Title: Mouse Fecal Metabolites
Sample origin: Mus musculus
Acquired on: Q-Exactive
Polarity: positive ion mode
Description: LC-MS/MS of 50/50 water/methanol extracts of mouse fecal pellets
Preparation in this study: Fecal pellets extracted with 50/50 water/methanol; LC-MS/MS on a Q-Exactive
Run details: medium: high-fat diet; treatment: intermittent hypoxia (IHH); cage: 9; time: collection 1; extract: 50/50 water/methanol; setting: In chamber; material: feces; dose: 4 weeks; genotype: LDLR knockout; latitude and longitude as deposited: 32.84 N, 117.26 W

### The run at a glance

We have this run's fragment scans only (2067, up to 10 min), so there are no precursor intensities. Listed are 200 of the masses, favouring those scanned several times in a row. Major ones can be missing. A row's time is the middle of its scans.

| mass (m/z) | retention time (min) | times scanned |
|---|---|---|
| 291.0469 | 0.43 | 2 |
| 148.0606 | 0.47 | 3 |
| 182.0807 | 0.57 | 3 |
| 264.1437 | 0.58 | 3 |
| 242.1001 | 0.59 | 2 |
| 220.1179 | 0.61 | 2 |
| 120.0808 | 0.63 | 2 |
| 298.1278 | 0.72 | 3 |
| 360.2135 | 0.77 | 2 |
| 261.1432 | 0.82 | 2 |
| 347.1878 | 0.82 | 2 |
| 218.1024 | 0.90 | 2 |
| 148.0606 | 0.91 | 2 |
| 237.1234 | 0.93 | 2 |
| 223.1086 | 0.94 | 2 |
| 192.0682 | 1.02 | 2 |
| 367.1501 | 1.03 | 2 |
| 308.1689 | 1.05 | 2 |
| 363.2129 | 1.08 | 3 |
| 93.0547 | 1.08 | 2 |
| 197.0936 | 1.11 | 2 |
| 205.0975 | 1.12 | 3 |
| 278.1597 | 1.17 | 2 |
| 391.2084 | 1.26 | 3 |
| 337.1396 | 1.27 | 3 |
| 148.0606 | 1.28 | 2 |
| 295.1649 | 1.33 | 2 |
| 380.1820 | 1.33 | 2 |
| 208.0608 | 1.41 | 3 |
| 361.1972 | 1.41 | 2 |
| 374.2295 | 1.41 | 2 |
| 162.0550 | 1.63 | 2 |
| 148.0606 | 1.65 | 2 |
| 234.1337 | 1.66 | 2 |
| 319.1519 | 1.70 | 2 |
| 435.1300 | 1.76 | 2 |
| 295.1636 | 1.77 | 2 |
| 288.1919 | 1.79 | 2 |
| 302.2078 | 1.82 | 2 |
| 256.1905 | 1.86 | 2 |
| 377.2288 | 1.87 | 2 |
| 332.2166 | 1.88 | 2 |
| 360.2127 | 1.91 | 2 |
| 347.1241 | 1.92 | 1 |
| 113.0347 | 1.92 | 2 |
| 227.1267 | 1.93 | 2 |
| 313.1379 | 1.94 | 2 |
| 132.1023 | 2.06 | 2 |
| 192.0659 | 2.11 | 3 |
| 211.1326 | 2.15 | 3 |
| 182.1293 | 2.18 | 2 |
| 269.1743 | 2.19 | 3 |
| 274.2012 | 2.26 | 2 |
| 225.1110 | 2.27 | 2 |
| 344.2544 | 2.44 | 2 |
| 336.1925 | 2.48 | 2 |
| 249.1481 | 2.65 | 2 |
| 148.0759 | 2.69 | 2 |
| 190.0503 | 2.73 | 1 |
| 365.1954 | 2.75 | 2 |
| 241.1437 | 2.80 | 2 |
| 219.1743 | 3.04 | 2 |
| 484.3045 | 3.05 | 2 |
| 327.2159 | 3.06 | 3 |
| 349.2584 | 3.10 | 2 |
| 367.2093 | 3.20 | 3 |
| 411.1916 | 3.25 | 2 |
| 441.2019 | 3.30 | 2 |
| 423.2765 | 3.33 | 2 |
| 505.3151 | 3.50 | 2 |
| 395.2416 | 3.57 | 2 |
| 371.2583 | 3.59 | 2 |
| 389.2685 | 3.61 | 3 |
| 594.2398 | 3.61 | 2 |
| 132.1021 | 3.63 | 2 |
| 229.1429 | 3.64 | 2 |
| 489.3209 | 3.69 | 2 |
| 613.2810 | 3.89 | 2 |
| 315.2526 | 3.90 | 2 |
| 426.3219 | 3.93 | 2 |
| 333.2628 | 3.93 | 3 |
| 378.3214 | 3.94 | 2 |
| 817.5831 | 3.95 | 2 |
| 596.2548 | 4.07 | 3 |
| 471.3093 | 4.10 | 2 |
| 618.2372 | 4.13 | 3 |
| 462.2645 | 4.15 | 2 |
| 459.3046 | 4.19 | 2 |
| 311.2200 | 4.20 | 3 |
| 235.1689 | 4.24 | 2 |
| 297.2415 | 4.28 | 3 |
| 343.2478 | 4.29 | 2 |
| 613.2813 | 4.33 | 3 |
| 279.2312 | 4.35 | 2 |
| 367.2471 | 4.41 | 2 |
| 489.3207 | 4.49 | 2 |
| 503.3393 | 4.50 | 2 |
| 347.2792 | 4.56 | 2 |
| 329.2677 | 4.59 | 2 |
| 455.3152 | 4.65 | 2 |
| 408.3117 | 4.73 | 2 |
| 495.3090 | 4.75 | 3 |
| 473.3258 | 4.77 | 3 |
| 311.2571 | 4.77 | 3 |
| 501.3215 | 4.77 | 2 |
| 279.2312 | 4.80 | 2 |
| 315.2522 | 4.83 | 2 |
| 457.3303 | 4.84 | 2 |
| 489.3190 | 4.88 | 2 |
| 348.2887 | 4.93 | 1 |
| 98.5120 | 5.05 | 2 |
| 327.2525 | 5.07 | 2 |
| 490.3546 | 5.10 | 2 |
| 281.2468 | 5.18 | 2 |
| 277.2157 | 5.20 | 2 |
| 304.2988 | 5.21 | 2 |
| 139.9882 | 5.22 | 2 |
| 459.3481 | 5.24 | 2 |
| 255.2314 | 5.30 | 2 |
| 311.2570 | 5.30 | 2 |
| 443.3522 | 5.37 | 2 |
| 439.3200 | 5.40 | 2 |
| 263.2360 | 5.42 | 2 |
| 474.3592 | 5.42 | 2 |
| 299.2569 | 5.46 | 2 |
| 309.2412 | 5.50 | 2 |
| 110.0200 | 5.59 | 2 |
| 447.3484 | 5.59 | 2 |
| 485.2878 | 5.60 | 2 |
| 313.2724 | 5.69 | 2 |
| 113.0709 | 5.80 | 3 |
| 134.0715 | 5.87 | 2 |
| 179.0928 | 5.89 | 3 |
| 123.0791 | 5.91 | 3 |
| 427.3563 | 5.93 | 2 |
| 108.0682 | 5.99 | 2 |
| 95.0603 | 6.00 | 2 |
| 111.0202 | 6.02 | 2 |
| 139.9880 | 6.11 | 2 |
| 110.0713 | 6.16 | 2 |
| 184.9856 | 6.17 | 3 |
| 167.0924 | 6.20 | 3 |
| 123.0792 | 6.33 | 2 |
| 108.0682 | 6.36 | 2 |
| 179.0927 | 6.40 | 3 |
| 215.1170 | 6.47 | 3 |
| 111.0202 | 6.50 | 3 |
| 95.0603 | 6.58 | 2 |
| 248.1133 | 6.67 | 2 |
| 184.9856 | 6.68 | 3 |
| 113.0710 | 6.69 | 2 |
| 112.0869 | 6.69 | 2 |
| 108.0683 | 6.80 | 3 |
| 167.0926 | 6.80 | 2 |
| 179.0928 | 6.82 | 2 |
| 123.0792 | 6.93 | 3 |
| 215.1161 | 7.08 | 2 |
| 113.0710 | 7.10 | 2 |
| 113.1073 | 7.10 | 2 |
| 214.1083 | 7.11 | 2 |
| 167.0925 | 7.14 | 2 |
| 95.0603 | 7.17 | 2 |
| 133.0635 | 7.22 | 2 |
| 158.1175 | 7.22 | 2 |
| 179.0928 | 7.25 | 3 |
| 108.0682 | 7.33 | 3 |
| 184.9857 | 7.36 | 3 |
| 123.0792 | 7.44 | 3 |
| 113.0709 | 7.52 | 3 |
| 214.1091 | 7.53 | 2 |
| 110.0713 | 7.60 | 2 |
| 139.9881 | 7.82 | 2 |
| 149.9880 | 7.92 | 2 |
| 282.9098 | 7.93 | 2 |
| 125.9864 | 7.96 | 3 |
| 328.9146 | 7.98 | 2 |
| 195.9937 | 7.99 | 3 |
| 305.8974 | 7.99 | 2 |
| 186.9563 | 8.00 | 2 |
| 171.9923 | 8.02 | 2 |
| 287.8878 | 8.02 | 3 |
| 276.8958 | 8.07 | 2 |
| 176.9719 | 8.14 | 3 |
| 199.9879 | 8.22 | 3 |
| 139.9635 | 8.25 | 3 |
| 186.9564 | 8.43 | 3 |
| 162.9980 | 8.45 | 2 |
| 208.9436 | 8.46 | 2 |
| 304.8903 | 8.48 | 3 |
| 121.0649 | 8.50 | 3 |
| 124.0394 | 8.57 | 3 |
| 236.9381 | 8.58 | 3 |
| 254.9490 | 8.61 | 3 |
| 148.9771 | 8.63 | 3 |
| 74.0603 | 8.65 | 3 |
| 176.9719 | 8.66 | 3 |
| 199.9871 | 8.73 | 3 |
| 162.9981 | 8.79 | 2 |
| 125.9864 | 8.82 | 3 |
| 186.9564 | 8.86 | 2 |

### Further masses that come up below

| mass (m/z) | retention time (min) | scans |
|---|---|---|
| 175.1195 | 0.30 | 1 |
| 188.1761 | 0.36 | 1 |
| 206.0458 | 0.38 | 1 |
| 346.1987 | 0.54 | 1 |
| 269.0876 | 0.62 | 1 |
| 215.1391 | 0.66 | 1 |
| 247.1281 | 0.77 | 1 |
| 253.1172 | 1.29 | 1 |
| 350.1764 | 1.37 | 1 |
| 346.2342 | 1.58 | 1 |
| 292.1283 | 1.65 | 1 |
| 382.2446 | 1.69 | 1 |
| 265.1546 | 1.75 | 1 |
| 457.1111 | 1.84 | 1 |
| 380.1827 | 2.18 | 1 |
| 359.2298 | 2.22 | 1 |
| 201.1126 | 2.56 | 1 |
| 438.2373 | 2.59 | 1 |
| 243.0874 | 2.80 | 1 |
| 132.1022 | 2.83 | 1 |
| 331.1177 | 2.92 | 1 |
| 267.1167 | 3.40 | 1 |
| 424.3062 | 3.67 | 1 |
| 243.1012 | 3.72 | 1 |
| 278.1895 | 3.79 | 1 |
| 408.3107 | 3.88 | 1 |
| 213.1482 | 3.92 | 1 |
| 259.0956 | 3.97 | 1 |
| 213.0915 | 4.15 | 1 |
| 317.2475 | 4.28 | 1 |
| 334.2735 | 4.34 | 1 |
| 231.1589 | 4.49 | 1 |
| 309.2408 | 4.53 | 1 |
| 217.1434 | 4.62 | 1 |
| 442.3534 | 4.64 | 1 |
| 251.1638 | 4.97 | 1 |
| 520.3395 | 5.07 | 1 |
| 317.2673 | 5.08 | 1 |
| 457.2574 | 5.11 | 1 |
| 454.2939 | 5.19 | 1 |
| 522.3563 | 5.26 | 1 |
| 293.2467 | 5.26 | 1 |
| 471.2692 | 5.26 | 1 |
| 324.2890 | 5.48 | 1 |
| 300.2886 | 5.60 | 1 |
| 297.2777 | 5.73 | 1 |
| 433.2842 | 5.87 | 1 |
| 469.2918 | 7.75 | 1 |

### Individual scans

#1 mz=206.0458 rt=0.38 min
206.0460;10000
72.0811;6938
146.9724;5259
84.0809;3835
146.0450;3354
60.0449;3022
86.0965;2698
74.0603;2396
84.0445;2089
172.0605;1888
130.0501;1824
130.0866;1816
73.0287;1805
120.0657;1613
[M+Na]+ of C5H13NO4S; best candidate, uncertain: choline sulfate, C[N+](C)(C)CCOS(=O)(=O)[O-]. Estimated probability 0.57.
Candidates, with the chance of each:
choline sulfate, C[N+](C)(C)CCOS(=O)(=O)[O-] as [M+Na]+ (0.57)
(2-hydroxy-2-sulfoethyl)-trimethylazanium, C[N+](C)(C)CC(O)S(=O)(=O)O as [M+Na]+ (0.04)
something else (0.39)

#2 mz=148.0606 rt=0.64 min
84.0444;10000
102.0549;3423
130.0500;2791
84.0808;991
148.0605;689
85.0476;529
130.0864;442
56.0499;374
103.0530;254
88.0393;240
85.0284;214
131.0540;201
Neutral formula C5H9NO4 ([M+H]+); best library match glutamic acid, SMILES OC(=O)C(N)CCC(=O)O.

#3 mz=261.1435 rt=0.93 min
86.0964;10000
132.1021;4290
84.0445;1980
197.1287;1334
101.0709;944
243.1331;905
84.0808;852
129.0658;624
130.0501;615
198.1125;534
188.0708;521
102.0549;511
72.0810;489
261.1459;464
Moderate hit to gamma-Glutamylleucine, CC(C)CC(NC(=O)CCC(N)C(=O)O)C(=O)O; C11H20N2O5 as [M+H]+. The formula is firmer than the structure.

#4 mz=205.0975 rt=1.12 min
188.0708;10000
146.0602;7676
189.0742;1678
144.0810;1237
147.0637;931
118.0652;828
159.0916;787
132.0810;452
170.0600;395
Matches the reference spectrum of Tryptophan. Formula C11H12N2O2, ion [M+H]+, structure O=C(O)C(N)Cc1c[nH]c2ccccc12. Could also be O=C(O)CNCc1c[nH]c2ccccc12.

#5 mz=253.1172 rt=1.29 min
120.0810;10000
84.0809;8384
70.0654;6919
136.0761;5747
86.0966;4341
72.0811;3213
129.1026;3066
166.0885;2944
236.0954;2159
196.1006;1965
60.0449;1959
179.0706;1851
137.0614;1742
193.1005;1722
[M+H]+ of C12H16N2O4; a weak lead is Ser-phe, NC(CO)C(=O)NC(Cc1ccccc1)C(=O)O or something close to it. Estimated probability 0.55.

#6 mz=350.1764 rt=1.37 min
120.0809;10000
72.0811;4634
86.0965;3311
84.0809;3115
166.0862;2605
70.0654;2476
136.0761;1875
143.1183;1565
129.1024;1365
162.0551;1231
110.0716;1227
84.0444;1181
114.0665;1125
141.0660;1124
[M+H]+ of C14H27N3O5S; a weak lead is Val-Thr-Met, CSCCC(NC(=O)C(NC(=O)C(N)C(C)C)C(C)O)C(=O)O or something close to it. Estimated probability 0.52.
Candidates for C14H27N3O5S [M+H]+, with the chance of each:
Val-Thr-Met, CSCCC(NC(=O)C(NC(=O)C(N)C(C)C)C(C)O)C(=O)O (0.39)
something else (0.61)

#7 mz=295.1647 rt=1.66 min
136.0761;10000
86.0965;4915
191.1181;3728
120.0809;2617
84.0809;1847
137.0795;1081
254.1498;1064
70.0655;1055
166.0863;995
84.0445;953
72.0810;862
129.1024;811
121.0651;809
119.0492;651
[M+H]+ of C15H22N2O4. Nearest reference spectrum H-Tyr-Leu-OH, CC(C)CC(NC(=O)C(N)Cc1ccc(O)cc1)C(=O)O; the fit is partial, so an isomer is as likely.

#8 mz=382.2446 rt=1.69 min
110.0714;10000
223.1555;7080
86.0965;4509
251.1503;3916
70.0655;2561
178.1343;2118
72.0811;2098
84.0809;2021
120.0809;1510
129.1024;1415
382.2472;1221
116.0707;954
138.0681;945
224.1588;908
[M+H]+ of C18H31N5O4; a weak lead is CCC(C)C(NC(=O)C(Cc1cnc[nH]1)NC(=O)C(N)CC(C)C)C(=O)O or something close to it. Estimated probability 0.52. Class: Polypeptides.

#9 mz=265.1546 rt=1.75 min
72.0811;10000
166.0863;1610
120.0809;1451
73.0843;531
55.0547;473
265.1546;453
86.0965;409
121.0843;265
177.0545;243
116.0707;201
[M+H]+ of Valylphenylalanine (C14H20N2O3); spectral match. CC(C)C(N)C(=O)NC(Cc1ccccc1)C(=O)O A positional isomer or stereoisomer could give the same spectrum.

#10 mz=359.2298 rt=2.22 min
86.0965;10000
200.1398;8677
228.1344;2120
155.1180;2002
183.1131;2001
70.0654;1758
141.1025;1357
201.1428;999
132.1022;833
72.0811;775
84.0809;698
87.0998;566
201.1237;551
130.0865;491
[M+H]+ of C16H30N4O5; a weak lead is Asn-Leu-Ile, CCC(C)C(NC(=O)C(CC(C)C)NC(=O)C(N)CC(N)=O)C(=O)O or something close to it. Estimated probability 0.52.

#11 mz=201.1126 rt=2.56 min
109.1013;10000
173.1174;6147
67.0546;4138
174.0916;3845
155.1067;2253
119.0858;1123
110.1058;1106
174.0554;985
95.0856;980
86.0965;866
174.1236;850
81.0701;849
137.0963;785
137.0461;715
[M+H]+ of C10H16O4; best candidate, uncertain: Camphoric acid, CC1(C(=O)O)CCC(C(=O)O)C1(C)C. Estimated probability 0.61.
Candidates for C10H16O4 [M+H]+, with the chance of each:
Camphoric acid, CC1(C(=O)O)CCC(C(=O)O)C1(C)C (0.61)
something else (0.39)

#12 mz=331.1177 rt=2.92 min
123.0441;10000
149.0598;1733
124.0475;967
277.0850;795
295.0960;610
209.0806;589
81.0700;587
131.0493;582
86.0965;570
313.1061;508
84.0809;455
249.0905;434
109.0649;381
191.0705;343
[M+H]+ of C18H18O6; a weak lead is 3,4-bis[(3,4-dihydroxyphenyl)methyl]oxolan-2-one, O=C1OCC(Cc2ccc(O)c(O)c2)C1Cc1ccc(O)c(O)c1 or something close to it. Estimated probability 0.52.
Candidates for C18H18O6 [M+H]+, with the chance of each:
3,4-bis[(3,4-dihydroxyphenyl)methyl]oxolan-2-one, O=C1OCC(Cc2ccc(O)c(O)c2)C1Cc1ccc(O)c(O)c1 (0.21)
4,4-bis[(3,4-dihydroxyphenyl)methyl]oxolan-2-one, O=C1CC(Cc2ccc(O)c(O)c2)(Cc2ccc(O)c(O)c2)CO1 (0.07)
something else (0.72)

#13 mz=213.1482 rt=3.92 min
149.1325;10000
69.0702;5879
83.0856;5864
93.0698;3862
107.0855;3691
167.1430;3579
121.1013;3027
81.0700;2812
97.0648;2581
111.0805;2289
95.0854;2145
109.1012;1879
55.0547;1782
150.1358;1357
Dodecanedioic acid, C12H22O4, [M+H-H2O]+, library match (level 2). SMILES O=C(O)CCCCCCCCCCC(=O)O Lipid shorthand: FA 12:1;O2. Chain, branch and double-bond positions are not determined.

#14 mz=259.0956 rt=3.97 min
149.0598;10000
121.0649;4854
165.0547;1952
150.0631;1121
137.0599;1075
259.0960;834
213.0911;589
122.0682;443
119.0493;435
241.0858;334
O-Desmethylangolensin, CC(C(=O)c1ccc(O)cc1O)c1ccc(O)cc1; C15H14O4, [M+H]+. No standard was run. Estimated probability 0.97.
Candidates for C15H14O4 [M+H]+, with the chance of each:
O-Desmethylangolensin, CC(C(=O)c1ccc(O)cc1O)c1ccc(O)cc1 (0.97)
something else (0.03)

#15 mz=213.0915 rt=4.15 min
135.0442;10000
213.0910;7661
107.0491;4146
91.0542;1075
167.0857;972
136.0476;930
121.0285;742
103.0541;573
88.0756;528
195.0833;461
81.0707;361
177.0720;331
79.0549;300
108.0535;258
[M+H]+ of C14H12O2; best candidate, uncertain: Pinosylvin, Oc1cc(O)cc(C=Cc2ccccc2)c1. Estimated probability 0.62. Class: Stilbenes.
Candidates for C14H12O2 [M+H]+, with the chance of each:
Pinosylvin, Oc1cc(O)cc(C=Cc2ccccc2)c1 (0.62)
2-phenyl-2,3-dihydro-1-benzofuran-4-ol, Oc1cccc2c1CC(c1ccccc1)O2 (0.04)
something else (0.34)

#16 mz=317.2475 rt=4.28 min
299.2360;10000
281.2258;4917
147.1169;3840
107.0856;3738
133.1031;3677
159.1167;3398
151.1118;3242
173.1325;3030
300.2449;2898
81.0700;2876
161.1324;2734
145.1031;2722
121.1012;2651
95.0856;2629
Tentative: pregnenolone (C21H32O2, [M+H]+), CC(=O)C1CCC2C3CC=C4CC(O)CCC4(C)C3CCC12C, or a close isomer.

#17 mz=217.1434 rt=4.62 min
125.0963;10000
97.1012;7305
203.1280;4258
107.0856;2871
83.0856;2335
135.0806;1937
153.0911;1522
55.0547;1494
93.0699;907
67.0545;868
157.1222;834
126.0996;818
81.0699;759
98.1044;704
[M+H]+ of C11H20O4; best candidate, uncertain: Dimethyl azelate, COC(=O)CCCCCCCC(=O)OC. Estimated probability 0.70.
Candidates for C11H20O4 [M+H]+, with the chance of each:
Dimethyl azelate, COC(=O)CCCCCCCC(=O)OC (0.70)
10-Methoxy-10-oxodecanoic acid, COC(=O)CCCCCCCCC(=O)O (0.04)
something else (0.26)

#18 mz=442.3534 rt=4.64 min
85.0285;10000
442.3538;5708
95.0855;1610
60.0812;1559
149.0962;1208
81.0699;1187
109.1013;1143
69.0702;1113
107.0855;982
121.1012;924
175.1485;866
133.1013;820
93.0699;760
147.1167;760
Lipid: CAR 18:1;O (C25H47NO5, [M+H]+). Only the carbons, unsaturation and extra oxygens of the chain are known.

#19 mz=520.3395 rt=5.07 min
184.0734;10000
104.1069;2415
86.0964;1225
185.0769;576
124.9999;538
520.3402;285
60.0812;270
Level 3: LPC 18:2 | C26H50NO7P | [M+H]+.

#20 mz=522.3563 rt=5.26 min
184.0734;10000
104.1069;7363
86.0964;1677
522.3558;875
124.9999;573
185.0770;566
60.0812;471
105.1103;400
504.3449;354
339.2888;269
[M+H]+ of LPC 18:1, C26H52NO7P (rule-based lipid annotation).

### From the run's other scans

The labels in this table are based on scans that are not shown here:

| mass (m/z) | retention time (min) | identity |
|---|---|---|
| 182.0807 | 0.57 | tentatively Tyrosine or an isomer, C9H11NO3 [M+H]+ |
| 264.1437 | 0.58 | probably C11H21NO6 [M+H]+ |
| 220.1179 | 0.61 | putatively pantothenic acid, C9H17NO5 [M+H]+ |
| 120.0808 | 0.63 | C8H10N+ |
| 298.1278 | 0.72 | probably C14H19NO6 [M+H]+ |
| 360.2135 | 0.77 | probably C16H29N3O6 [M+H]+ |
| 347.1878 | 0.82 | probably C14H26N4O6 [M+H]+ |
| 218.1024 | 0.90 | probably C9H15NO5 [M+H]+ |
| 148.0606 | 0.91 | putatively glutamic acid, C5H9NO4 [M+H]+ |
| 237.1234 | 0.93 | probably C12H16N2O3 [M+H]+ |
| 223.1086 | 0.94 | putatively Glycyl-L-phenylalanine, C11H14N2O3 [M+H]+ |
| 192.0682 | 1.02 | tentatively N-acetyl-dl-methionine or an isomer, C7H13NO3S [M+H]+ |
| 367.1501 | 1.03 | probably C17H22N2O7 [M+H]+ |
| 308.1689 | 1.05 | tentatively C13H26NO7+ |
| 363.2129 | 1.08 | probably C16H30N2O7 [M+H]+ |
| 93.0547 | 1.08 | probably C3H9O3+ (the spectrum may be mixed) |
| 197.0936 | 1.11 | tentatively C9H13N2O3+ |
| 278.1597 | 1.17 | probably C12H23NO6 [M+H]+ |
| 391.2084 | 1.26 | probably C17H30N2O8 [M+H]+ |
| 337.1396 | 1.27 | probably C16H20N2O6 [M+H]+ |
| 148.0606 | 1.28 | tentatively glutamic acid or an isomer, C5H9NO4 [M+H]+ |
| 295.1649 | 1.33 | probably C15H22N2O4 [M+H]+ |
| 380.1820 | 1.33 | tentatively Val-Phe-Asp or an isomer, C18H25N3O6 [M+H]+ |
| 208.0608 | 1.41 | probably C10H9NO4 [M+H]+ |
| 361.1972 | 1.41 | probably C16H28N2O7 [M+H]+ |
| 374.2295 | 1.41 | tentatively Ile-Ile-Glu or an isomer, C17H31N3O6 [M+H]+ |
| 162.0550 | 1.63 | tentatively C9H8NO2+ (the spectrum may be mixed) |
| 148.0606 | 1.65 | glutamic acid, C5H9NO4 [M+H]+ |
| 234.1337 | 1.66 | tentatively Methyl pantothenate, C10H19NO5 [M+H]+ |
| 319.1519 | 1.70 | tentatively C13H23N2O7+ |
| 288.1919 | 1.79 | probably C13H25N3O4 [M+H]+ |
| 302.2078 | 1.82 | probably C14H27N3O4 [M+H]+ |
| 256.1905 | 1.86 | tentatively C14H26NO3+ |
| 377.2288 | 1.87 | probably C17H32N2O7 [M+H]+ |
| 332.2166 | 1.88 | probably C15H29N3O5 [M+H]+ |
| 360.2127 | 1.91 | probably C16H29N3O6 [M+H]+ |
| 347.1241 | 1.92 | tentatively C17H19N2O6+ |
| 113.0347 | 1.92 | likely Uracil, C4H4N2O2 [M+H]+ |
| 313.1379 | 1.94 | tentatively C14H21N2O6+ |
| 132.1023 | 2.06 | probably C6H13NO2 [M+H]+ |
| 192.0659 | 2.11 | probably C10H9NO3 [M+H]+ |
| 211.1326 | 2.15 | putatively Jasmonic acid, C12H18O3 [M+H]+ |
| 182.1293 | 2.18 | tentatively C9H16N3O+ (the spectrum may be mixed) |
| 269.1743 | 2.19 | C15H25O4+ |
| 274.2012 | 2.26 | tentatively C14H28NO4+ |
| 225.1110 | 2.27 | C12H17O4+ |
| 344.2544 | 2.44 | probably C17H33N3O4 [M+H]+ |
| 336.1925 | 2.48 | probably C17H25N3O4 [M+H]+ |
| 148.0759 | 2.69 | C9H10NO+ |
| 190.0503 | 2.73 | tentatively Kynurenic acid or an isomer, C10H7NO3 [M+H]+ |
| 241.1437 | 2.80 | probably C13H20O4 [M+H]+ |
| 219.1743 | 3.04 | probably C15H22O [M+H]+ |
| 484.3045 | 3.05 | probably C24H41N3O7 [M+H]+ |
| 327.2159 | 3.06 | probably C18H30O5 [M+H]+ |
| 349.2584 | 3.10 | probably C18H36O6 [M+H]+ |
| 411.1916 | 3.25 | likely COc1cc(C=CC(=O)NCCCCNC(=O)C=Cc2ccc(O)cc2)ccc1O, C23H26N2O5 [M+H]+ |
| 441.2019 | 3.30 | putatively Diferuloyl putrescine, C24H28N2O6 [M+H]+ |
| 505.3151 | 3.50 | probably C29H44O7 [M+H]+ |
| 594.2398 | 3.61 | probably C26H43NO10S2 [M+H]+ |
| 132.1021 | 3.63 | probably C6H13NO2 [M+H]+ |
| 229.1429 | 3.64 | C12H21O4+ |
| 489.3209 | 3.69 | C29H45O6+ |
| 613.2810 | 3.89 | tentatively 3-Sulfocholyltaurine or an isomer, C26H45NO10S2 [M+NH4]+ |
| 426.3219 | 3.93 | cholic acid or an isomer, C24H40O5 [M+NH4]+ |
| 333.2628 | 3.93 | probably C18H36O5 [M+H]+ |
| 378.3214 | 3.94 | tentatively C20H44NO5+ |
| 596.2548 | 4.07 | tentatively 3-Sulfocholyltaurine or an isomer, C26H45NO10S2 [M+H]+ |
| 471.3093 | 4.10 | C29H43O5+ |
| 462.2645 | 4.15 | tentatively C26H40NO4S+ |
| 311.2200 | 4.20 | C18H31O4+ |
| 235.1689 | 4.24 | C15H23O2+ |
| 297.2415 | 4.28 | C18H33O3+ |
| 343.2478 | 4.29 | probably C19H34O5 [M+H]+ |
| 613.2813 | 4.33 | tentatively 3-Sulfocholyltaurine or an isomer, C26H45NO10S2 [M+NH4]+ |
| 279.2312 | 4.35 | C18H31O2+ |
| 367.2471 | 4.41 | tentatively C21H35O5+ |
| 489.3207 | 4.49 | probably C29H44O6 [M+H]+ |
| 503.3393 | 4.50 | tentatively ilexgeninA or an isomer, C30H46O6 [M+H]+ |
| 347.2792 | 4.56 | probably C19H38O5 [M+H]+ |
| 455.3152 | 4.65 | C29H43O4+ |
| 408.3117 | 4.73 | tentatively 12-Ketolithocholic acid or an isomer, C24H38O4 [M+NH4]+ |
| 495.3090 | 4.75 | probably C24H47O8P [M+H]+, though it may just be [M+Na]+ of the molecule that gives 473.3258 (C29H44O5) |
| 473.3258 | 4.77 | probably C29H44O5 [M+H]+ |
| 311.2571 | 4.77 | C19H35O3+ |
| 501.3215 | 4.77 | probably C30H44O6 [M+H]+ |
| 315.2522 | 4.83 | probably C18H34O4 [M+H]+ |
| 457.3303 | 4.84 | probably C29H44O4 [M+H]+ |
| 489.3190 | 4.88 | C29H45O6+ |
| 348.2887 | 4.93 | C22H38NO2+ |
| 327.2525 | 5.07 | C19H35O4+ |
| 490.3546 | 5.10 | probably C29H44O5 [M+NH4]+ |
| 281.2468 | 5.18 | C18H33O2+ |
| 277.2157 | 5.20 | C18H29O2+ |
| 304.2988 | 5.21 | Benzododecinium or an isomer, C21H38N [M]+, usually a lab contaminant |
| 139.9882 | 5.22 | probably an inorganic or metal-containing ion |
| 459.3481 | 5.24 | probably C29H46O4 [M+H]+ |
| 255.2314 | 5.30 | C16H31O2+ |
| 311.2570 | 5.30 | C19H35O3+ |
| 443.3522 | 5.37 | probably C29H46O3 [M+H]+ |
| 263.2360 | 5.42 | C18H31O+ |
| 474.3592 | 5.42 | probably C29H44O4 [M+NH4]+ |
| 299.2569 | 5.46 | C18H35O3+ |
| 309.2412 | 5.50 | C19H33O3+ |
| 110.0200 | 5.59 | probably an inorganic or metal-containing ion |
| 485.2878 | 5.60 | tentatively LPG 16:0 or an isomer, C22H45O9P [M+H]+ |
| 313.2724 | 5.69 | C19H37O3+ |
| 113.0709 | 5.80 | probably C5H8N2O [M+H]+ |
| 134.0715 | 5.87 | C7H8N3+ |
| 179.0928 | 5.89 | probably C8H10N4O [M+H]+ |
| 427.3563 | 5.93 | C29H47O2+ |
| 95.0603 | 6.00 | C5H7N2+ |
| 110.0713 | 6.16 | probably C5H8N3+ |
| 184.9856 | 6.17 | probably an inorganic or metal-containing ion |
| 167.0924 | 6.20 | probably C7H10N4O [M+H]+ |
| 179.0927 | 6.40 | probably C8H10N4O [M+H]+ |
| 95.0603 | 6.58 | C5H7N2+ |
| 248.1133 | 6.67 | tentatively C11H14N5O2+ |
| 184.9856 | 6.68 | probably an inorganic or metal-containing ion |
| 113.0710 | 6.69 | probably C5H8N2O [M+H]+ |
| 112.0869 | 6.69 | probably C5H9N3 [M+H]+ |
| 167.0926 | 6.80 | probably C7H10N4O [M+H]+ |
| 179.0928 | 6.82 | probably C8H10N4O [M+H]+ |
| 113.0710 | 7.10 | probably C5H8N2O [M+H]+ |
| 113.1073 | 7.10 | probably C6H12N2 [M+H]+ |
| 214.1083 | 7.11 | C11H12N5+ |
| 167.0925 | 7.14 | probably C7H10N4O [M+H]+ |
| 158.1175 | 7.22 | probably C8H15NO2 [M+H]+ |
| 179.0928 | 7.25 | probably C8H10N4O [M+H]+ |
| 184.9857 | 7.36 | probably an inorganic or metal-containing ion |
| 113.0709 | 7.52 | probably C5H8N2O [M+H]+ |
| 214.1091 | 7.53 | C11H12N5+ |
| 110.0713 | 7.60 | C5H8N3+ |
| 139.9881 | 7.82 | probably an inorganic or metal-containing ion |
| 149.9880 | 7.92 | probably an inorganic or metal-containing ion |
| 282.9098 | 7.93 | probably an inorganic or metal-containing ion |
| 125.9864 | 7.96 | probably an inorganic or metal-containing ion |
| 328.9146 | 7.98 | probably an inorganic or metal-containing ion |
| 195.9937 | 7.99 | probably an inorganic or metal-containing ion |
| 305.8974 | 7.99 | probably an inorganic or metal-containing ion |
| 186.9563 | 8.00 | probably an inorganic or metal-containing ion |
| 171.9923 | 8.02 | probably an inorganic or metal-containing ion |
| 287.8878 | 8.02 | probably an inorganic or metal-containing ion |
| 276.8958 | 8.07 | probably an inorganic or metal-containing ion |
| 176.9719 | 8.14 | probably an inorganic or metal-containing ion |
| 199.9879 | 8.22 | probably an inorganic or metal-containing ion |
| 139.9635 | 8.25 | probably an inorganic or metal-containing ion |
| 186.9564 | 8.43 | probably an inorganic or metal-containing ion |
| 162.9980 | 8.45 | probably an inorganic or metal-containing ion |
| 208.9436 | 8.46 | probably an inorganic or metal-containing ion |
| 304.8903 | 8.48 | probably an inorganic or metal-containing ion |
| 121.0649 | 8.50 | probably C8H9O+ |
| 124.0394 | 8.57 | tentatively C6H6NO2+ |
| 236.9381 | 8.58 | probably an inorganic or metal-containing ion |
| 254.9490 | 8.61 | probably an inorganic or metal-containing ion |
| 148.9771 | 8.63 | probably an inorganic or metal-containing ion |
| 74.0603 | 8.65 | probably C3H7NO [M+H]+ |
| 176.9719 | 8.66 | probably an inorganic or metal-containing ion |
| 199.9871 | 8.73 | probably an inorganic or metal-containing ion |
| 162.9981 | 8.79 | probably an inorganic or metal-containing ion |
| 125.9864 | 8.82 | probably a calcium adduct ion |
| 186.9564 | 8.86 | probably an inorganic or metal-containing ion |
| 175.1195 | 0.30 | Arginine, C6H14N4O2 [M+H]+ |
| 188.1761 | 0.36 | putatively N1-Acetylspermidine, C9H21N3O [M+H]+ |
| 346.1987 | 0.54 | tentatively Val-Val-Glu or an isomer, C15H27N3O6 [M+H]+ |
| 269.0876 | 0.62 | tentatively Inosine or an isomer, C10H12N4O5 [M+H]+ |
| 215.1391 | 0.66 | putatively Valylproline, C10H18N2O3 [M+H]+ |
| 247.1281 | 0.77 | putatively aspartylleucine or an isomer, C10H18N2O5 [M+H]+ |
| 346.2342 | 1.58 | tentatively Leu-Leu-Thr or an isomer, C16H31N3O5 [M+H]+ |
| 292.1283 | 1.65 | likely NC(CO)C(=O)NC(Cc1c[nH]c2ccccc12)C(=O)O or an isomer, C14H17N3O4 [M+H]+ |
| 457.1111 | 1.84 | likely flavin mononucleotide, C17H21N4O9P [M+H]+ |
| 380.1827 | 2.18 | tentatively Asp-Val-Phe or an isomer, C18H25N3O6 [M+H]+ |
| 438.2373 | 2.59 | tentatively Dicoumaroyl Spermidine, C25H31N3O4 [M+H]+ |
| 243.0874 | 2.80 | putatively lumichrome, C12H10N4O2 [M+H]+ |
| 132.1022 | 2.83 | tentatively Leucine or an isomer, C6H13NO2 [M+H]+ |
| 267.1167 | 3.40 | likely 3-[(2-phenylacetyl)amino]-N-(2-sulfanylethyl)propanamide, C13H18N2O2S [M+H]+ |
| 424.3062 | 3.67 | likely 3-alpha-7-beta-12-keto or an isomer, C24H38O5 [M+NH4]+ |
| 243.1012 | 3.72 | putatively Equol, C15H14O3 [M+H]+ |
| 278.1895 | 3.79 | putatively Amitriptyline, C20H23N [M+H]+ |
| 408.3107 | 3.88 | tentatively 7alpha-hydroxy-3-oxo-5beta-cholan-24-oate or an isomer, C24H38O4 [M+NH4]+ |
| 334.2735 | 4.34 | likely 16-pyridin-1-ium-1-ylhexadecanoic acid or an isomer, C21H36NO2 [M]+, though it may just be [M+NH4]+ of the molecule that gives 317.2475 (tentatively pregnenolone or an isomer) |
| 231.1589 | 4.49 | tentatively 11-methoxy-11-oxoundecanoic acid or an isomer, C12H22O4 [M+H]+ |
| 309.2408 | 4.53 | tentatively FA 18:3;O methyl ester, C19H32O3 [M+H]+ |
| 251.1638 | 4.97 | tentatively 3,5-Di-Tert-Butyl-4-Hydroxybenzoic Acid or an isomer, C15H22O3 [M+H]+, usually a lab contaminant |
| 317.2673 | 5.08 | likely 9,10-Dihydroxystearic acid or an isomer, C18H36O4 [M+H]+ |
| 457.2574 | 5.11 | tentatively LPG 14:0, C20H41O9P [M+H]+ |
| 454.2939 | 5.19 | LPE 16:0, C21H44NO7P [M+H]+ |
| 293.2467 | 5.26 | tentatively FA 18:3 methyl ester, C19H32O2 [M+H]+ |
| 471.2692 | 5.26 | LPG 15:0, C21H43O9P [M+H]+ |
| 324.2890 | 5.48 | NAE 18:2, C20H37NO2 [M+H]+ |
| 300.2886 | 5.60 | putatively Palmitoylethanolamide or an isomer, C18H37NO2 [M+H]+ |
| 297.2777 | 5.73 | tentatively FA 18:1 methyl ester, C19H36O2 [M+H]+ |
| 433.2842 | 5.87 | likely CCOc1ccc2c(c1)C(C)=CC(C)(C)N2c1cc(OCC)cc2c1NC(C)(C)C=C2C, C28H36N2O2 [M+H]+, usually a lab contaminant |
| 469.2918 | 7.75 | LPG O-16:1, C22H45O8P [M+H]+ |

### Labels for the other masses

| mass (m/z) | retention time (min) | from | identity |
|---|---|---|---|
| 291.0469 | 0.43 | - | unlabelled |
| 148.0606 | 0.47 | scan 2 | putatively glutamic acid, C5H9NO4 [M+H]+ |
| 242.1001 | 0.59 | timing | probably [M+Na]+ of the molecule that gives 220.1179 (putatively pantothenic acid) |
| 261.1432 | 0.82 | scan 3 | tentatively gamma-Glutamylleucine or an isomer, C11H20N2O5 [M+H]+ |
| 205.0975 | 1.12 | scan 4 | putatively Tryptophan or an isomer, C11H12N2O2 [M+H]+ |
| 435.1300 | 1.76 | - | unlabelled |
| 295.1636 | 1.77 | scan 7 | tentatively H-Tyr-Leu-OH or an isomer, C15H22N2O4 [M+H]+ |
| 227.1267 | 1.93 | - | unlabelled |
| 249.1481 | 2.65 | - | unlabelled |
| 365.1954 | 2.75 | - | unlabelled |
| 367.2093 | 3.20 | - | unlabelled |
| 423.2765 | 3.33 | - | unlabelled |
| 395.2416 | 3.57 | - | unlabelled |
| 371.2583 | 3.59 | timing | probably [M+H-2H2O]+ of the molecule that gives 424.3062 (likely 3-alpha-7-beta-12-keto or an isomer) |
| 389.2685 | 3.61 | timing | probably [M+H-H2O]+ of the molecule that gives 424.3062 (likely 3-alpha-7-beta-12-keto or an isomer) |
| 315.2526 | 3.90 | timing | probably [M+H-H2O]+ of the molecule that gives 333.2628 (C18H36O5) |
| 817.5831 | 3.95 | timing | probably [2M+H]+ of the molecule that gives 426.3219 (cholic acid or an isomer) |
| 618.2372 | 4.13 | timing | probably [M+Na]+ of the molecule that gives 596.2548 (tentatively 3-Sulfocholyltaurine or an isomer) |
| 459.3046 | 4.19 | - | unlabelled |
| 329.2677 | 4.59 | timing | probably [M+H-H2O]+ of the molecule that gives 347.2792 (C19H38O5) |
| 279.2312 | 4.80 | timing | probably [M+H-2H2O]+ of the molecule that gives 315.2522 (C18H34O4) |
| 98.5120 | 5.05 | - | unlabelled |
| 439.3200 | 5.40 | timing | probably [M+H-H2O]+ of the molecule that gives 474.3592 (C29H44O4) |
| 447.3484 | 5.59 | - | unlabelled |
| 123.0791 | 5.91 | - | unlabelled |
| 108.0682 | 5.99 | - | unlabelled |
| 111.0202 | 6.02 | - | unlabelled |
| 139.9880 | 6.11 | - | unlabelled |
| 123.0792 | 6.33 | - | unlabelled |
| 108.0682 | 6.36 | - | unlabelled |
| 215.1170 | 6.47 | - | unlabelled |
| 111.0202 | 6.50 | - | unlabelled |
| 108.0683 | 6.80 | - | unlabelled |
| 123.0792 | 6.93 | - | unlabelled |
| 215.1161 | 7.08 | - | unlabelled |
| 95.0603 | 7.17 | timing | probably [M+H-H2O]+ of the molecule that gives 113.0710 (C5H8N2O) |
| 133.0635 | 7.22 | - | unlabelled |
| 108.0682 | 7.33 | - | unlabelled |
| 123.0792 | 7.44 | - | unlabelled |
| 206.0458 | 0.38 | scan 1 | tentatively choline sulfate, C5H13NO4S [M+Na]+ |
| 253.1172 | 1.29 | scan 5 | tentatively Ser-phe or an isomer, C12H16N2O4 [M+H]+ |
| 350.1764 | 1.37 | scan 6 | tentatively Val-Thr-Met or an isomer, C14H27N3O5S [M+H]+ |
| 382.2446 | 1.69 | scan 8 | tentatively CCC(C)C(NC(=O)C(Cc1cnc[nH]1)NC(=O)C(N)CC(C)C)C(=O)O or an isomer, C18H31N5O4 [M+H]+ |
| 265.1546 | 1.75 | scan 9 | putatively Valylphenylalanine, C14H20N2O3 [M+H]+ |
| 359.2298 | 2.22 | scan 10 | tentatively Asn-Leu-Ile or an isomer, C16H30N4O5 [M+H]+ |
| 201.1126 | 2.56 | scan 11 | tentatively Camphoric acid, C10H16O4 [M+H]+ |
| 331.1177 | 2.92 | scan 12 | tentatively 3,4-bis[(3,4-dihydroxyphenyl)methyl]oxolan-2-one or an isomer, C18H18O6 [M+H]+ |
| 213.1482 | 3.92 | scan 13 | putatively Dodecanedioic acid or an isomer, C12H22O4 [M+H-H2O]+ |
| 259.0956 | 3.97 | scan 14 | O-Desmethylangolensin, C15H14O4 [M+H]+ |
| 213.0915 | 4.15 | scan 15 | tentatively Pinosylvin, C14H12O2 [M+H]+ |
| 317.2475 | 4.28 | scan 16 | tentatively pregnenolone or an isomer, C21H32O2 [M+H]+ |
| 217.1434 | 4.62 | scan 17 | tentatively Dimethyl azelate, C11H20O4 [M+H]+ |
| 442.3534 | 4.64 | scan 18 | CAR 18:1;O, C25H47NO5 [M+H]+ |
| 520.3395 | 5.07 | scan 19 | LPC 18:2, C26H50NO7P [M+H]+ |
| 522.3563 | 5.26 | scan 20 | LPC 18:1, C26H52NO7P [M+H]+ |

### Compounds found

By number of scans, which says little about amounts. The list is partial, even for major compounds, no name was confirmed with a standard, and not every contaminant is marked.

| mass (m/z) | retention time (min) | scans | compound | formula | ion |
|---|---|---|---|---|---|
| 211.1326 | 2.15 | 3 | putatively Jasmonic acid | C12H18O3 | [M+H]+ |
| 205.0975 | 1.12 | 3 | putatively Tryptophan or an isomer | C11H12N2O2 | [M+H]+ |
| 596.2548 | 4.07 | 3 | tentatively 3-Sulfocholyltaurine or an isomer | C26H45NO10S2 | [M+H]+ |
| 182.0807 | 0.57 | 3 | tentatively Tyrosine or an isomer | C9H11NO3 | [M+H]+ |
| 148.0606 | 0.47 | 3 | putatively glutamic acid | C5H9NO4 | [M+H]+ |
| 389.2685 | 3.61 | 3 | likely 3-alpha-7-beta-12-keto or an isomer | C24H38O5 | probably [M+H-H2O]+ |
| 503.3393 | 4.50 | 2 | tentatively ilexgeninA or an isomer | C30H46O6 | [M+H]+ |
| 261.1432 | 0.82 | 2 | tentatively gamma-Glutamylleucine or an isomer | C11H20N2O5 | [M+H]+ |
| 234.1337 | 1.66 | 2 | tentatively Methyl pantothenate | C10H19NO5 | [M+H]+ |
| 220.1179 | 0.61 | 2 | putatively pantothenic acid | C9H17NO5 | [M+H]+ |
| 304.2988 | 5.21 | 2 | Benzododecinium or an isomer, usually a lab contaminant | C21H38N | [M]+ |
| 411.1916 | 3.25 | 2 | likely COc1cc(C=CC(=O)NCCCCNC(=O)C=Cc2ccc(O)cc2)ccc1O | C23H26N2O5 | [M+H]+ |
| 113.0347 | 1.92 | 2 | likely Uracil | C4H4N2O2 | [M+H]+ |
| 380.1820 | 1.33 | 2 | tentatively Val-Phe-Asp or an isomer | C18H25N3O6 | [M+H]+ |
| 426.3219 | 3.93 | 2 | cholic acid or an isomer | C24H40O5 | [M+NH4]+ |
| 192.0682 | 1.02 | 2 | tentatively N-acetyl-dl-methionine or an isomer | C7H13NO3S | [M+H]+ |
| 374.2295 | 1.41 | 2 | tentatively Ile-Ile-Glu or an isomer | C17H31N3O6 | [M+H]+ |
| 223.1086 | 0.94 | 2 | putatively Glycyl-L-phenylalanine | C11H14N2O3 | [M+H]+ |
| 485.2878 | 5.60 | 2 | tentatively LPG 16:0 or an isomer | C22H45O9P | [M+H]+ |
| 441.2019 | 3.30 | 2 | putatively Diferuloyl putrescine | C24H28N2O6 | [M+H]+ |
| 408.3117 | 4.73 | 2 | tentatively 12-Ketolithocholic acid or an isomer | C24H38O4 | [M+NH4]+ |
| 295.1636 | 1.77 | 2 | tentatively H-Tyr-Leu-OH or an isomer | C15H22N2O4 | [M+H]+ |
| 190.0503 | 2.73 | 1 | tentatively Kynurenic acid or an isomer | C10H7NO3 | [M+H]+ |
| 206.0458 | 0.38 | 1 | tentatively choline sulfate | C5H13NO4S | [M+Na]+ |
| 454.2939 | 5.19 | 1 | LPE 16:0 | C21H44NO7P | [M+H]+ |
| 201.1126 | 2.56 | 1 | tentatively Camphoric acid | C10H16O4 | [M+H]+ |
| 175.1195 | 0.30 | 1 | Arginine | C6H14N4O2 | [M+H]+ |
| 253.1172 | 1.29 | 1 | tentatively Ser-phe or an isomer | C12H16N2O4 | [M+H]+ |
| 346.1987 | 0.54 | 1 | tentatively Val-Val-Glu or an isomer | C15H27N3O6 | [M+H]+ |
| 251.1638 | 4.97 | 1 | tentatively 3,5-Di-Tert-Butyl-4-Hydroxybenzoic Acid or an isomer, usually a lab contaminant | C15H22O3 | [M+H]+ |
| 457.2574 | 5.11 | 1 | tentatively LPG 14:0 | C20H41O9P | [M+H]+ |
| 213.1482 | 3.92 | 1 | putatively Dodecanedioic acid or an isomer | C12H22O4 | [M+H-H2O]+ |
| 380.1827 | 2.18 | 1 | tentatively Asp-Val-Phe or an isomer | C18H25N3O6 | [M+H]+ |
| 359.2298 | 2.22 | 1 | tentatively Asn-Leu-Ile or an isomer | C16H30N4O5 | [M+H]+ |
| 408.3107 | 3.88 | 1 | tentatively 7alpha-hydroxy-3-oxo-5beta-cholan-24-oate or an isomer | C24H38O4 | [M+NH4]+ |
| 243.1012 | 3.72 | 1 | putatively Equol | C15H14O3 | [M+H]+ |
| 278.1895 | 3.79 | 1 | putatively Amitriptyline | C20H23N | [M+H]+ |
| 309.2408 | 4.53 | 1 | tentatively FA 18:3;O methyl ester | C19H32O3 | [M+H]+ |
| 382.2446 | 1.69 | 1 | tentatively CCC(C)C(NC(=O)C(Cc1cnc[nH]1)NC(=O)C(N)CC(C)C)C(=O)O or an isomer | C18H31N5O4 | [M+H]+ |
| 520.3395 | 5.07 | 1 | LPC 18:2 | C26H50NO7P | [M+H]+ |
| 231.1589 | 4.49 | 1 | tentatively 11-methoxy-11-oxoundecanoic acid or an isomer | C12H22O4 | [M+H]+ |
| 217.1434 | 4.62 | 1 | tentatively Dimethyl azelate | C11H20O4 | [M+H]+ |
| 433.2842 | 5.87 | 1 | likely CCOc1ccc2c(c1)C(C)=CC(C)(C)N2c1cc(OCC)cc2c1NC(C)(C)C=C2C, usually a lab contaminant | C28H36N2O2 | [M+H]+ |
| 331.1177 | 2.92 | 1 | tentatively 3,4-bis[(3,4-dihydroxyphenyl)methyl]oxolan-2-one or an isomer | C18H18O6 | [M+H]+ |
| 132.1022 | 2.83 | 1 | tentatively Leucine or an isomer | C6H13NO2 | [M+H]+ |
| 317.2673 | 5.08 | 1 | likely 9,10-Dihydroxystearic acid or an isomer | C18H36O4 | [M+H]+ |
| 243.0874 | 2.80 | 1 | putatively lumichrome | C12H10N4O2 | [M+H]+ |
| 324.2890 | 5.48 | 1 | NAE 18:2 | C20H37NO2 | [M+H]+ |
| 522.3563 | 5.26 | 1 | LPC 18:1 | C26H52NO7P | [M+H]+ |
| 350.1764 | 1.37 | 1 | tentatively Val-Thr-Met or an isomer | C14H27N3O5S | [M+H]+ |
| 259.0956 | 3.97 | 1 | O-Desmethylangolensin | C15H14O4 | [M+H]+ |
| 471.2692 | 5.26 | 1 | LPG 15:0 | C21H43O9P | [M+H]+ |
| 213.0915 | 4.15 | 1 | tentatively Pinosylvin | C14H12O2 | [M+H]+ |
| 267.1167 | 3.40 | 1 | likely 3-[(2-phenylacetyl)amino]-N-(2-sulfanylethyl)propanamide | C13H18N2O2S | [M+H]+ |
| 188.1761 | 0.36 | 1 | putatively N1-Acetylspermidine | C9H21N3O | [M+H]+ |
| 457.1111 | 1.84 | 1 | likely flavin mononucleotide | C17H21N4O9P | [M+H]+ |
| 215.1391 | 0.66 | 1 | putatively Valylproline | C10H18N2O3 | [M+H]+ |
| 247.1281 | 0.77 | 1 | putatively aspartylleucine or an isomer | C10H18N2O5 | [M+H]+ |
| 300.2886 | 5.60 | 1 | putatively Palmitoylethanolamide or an isomer | C18H37NO2 | [M+H]+ |
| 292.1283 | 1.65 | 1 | likely NC(CO)C(=O)NC(Cc1c[nH]c2ccccc12)C(=O)O or an isomer | C14H17N3O4 | [M+H]+ |
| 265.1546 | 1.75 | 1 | putatively Valylphenylalanine | C14H20N2O3 | [M+H]+ |
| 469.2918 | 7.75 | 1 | LPG O-16:1 | C22H45O8P | [M+H]+ |
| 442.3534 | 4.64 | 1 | CAR 18:1;O | C25H47NO5 | [M+H]+ |
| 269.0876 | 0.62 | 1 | tentatively Inosine or an isomer | C10H12N4O5 | [M+H]+ |
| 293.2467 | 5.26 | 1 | tentatively FA 18:3 methyl ester | C19H32O2 | [M+H]+ |
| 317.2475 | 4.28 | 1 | tentatively pregnenolone or an isomer | C21H32O2 | [M+H]+ |
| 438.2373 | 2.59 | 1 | tentatively Dicoumaroyl Spermidine | C25H31N3O4 | [M+H]+ |
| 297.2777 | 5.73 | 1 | tentatively FA 18:1 methyl ester | C19H36O2 | [M+H]+ |
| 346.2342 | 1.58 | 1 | tentatively Leu-Leu-Thr or an isomer | C16H31N3O5 | [M+H]+ |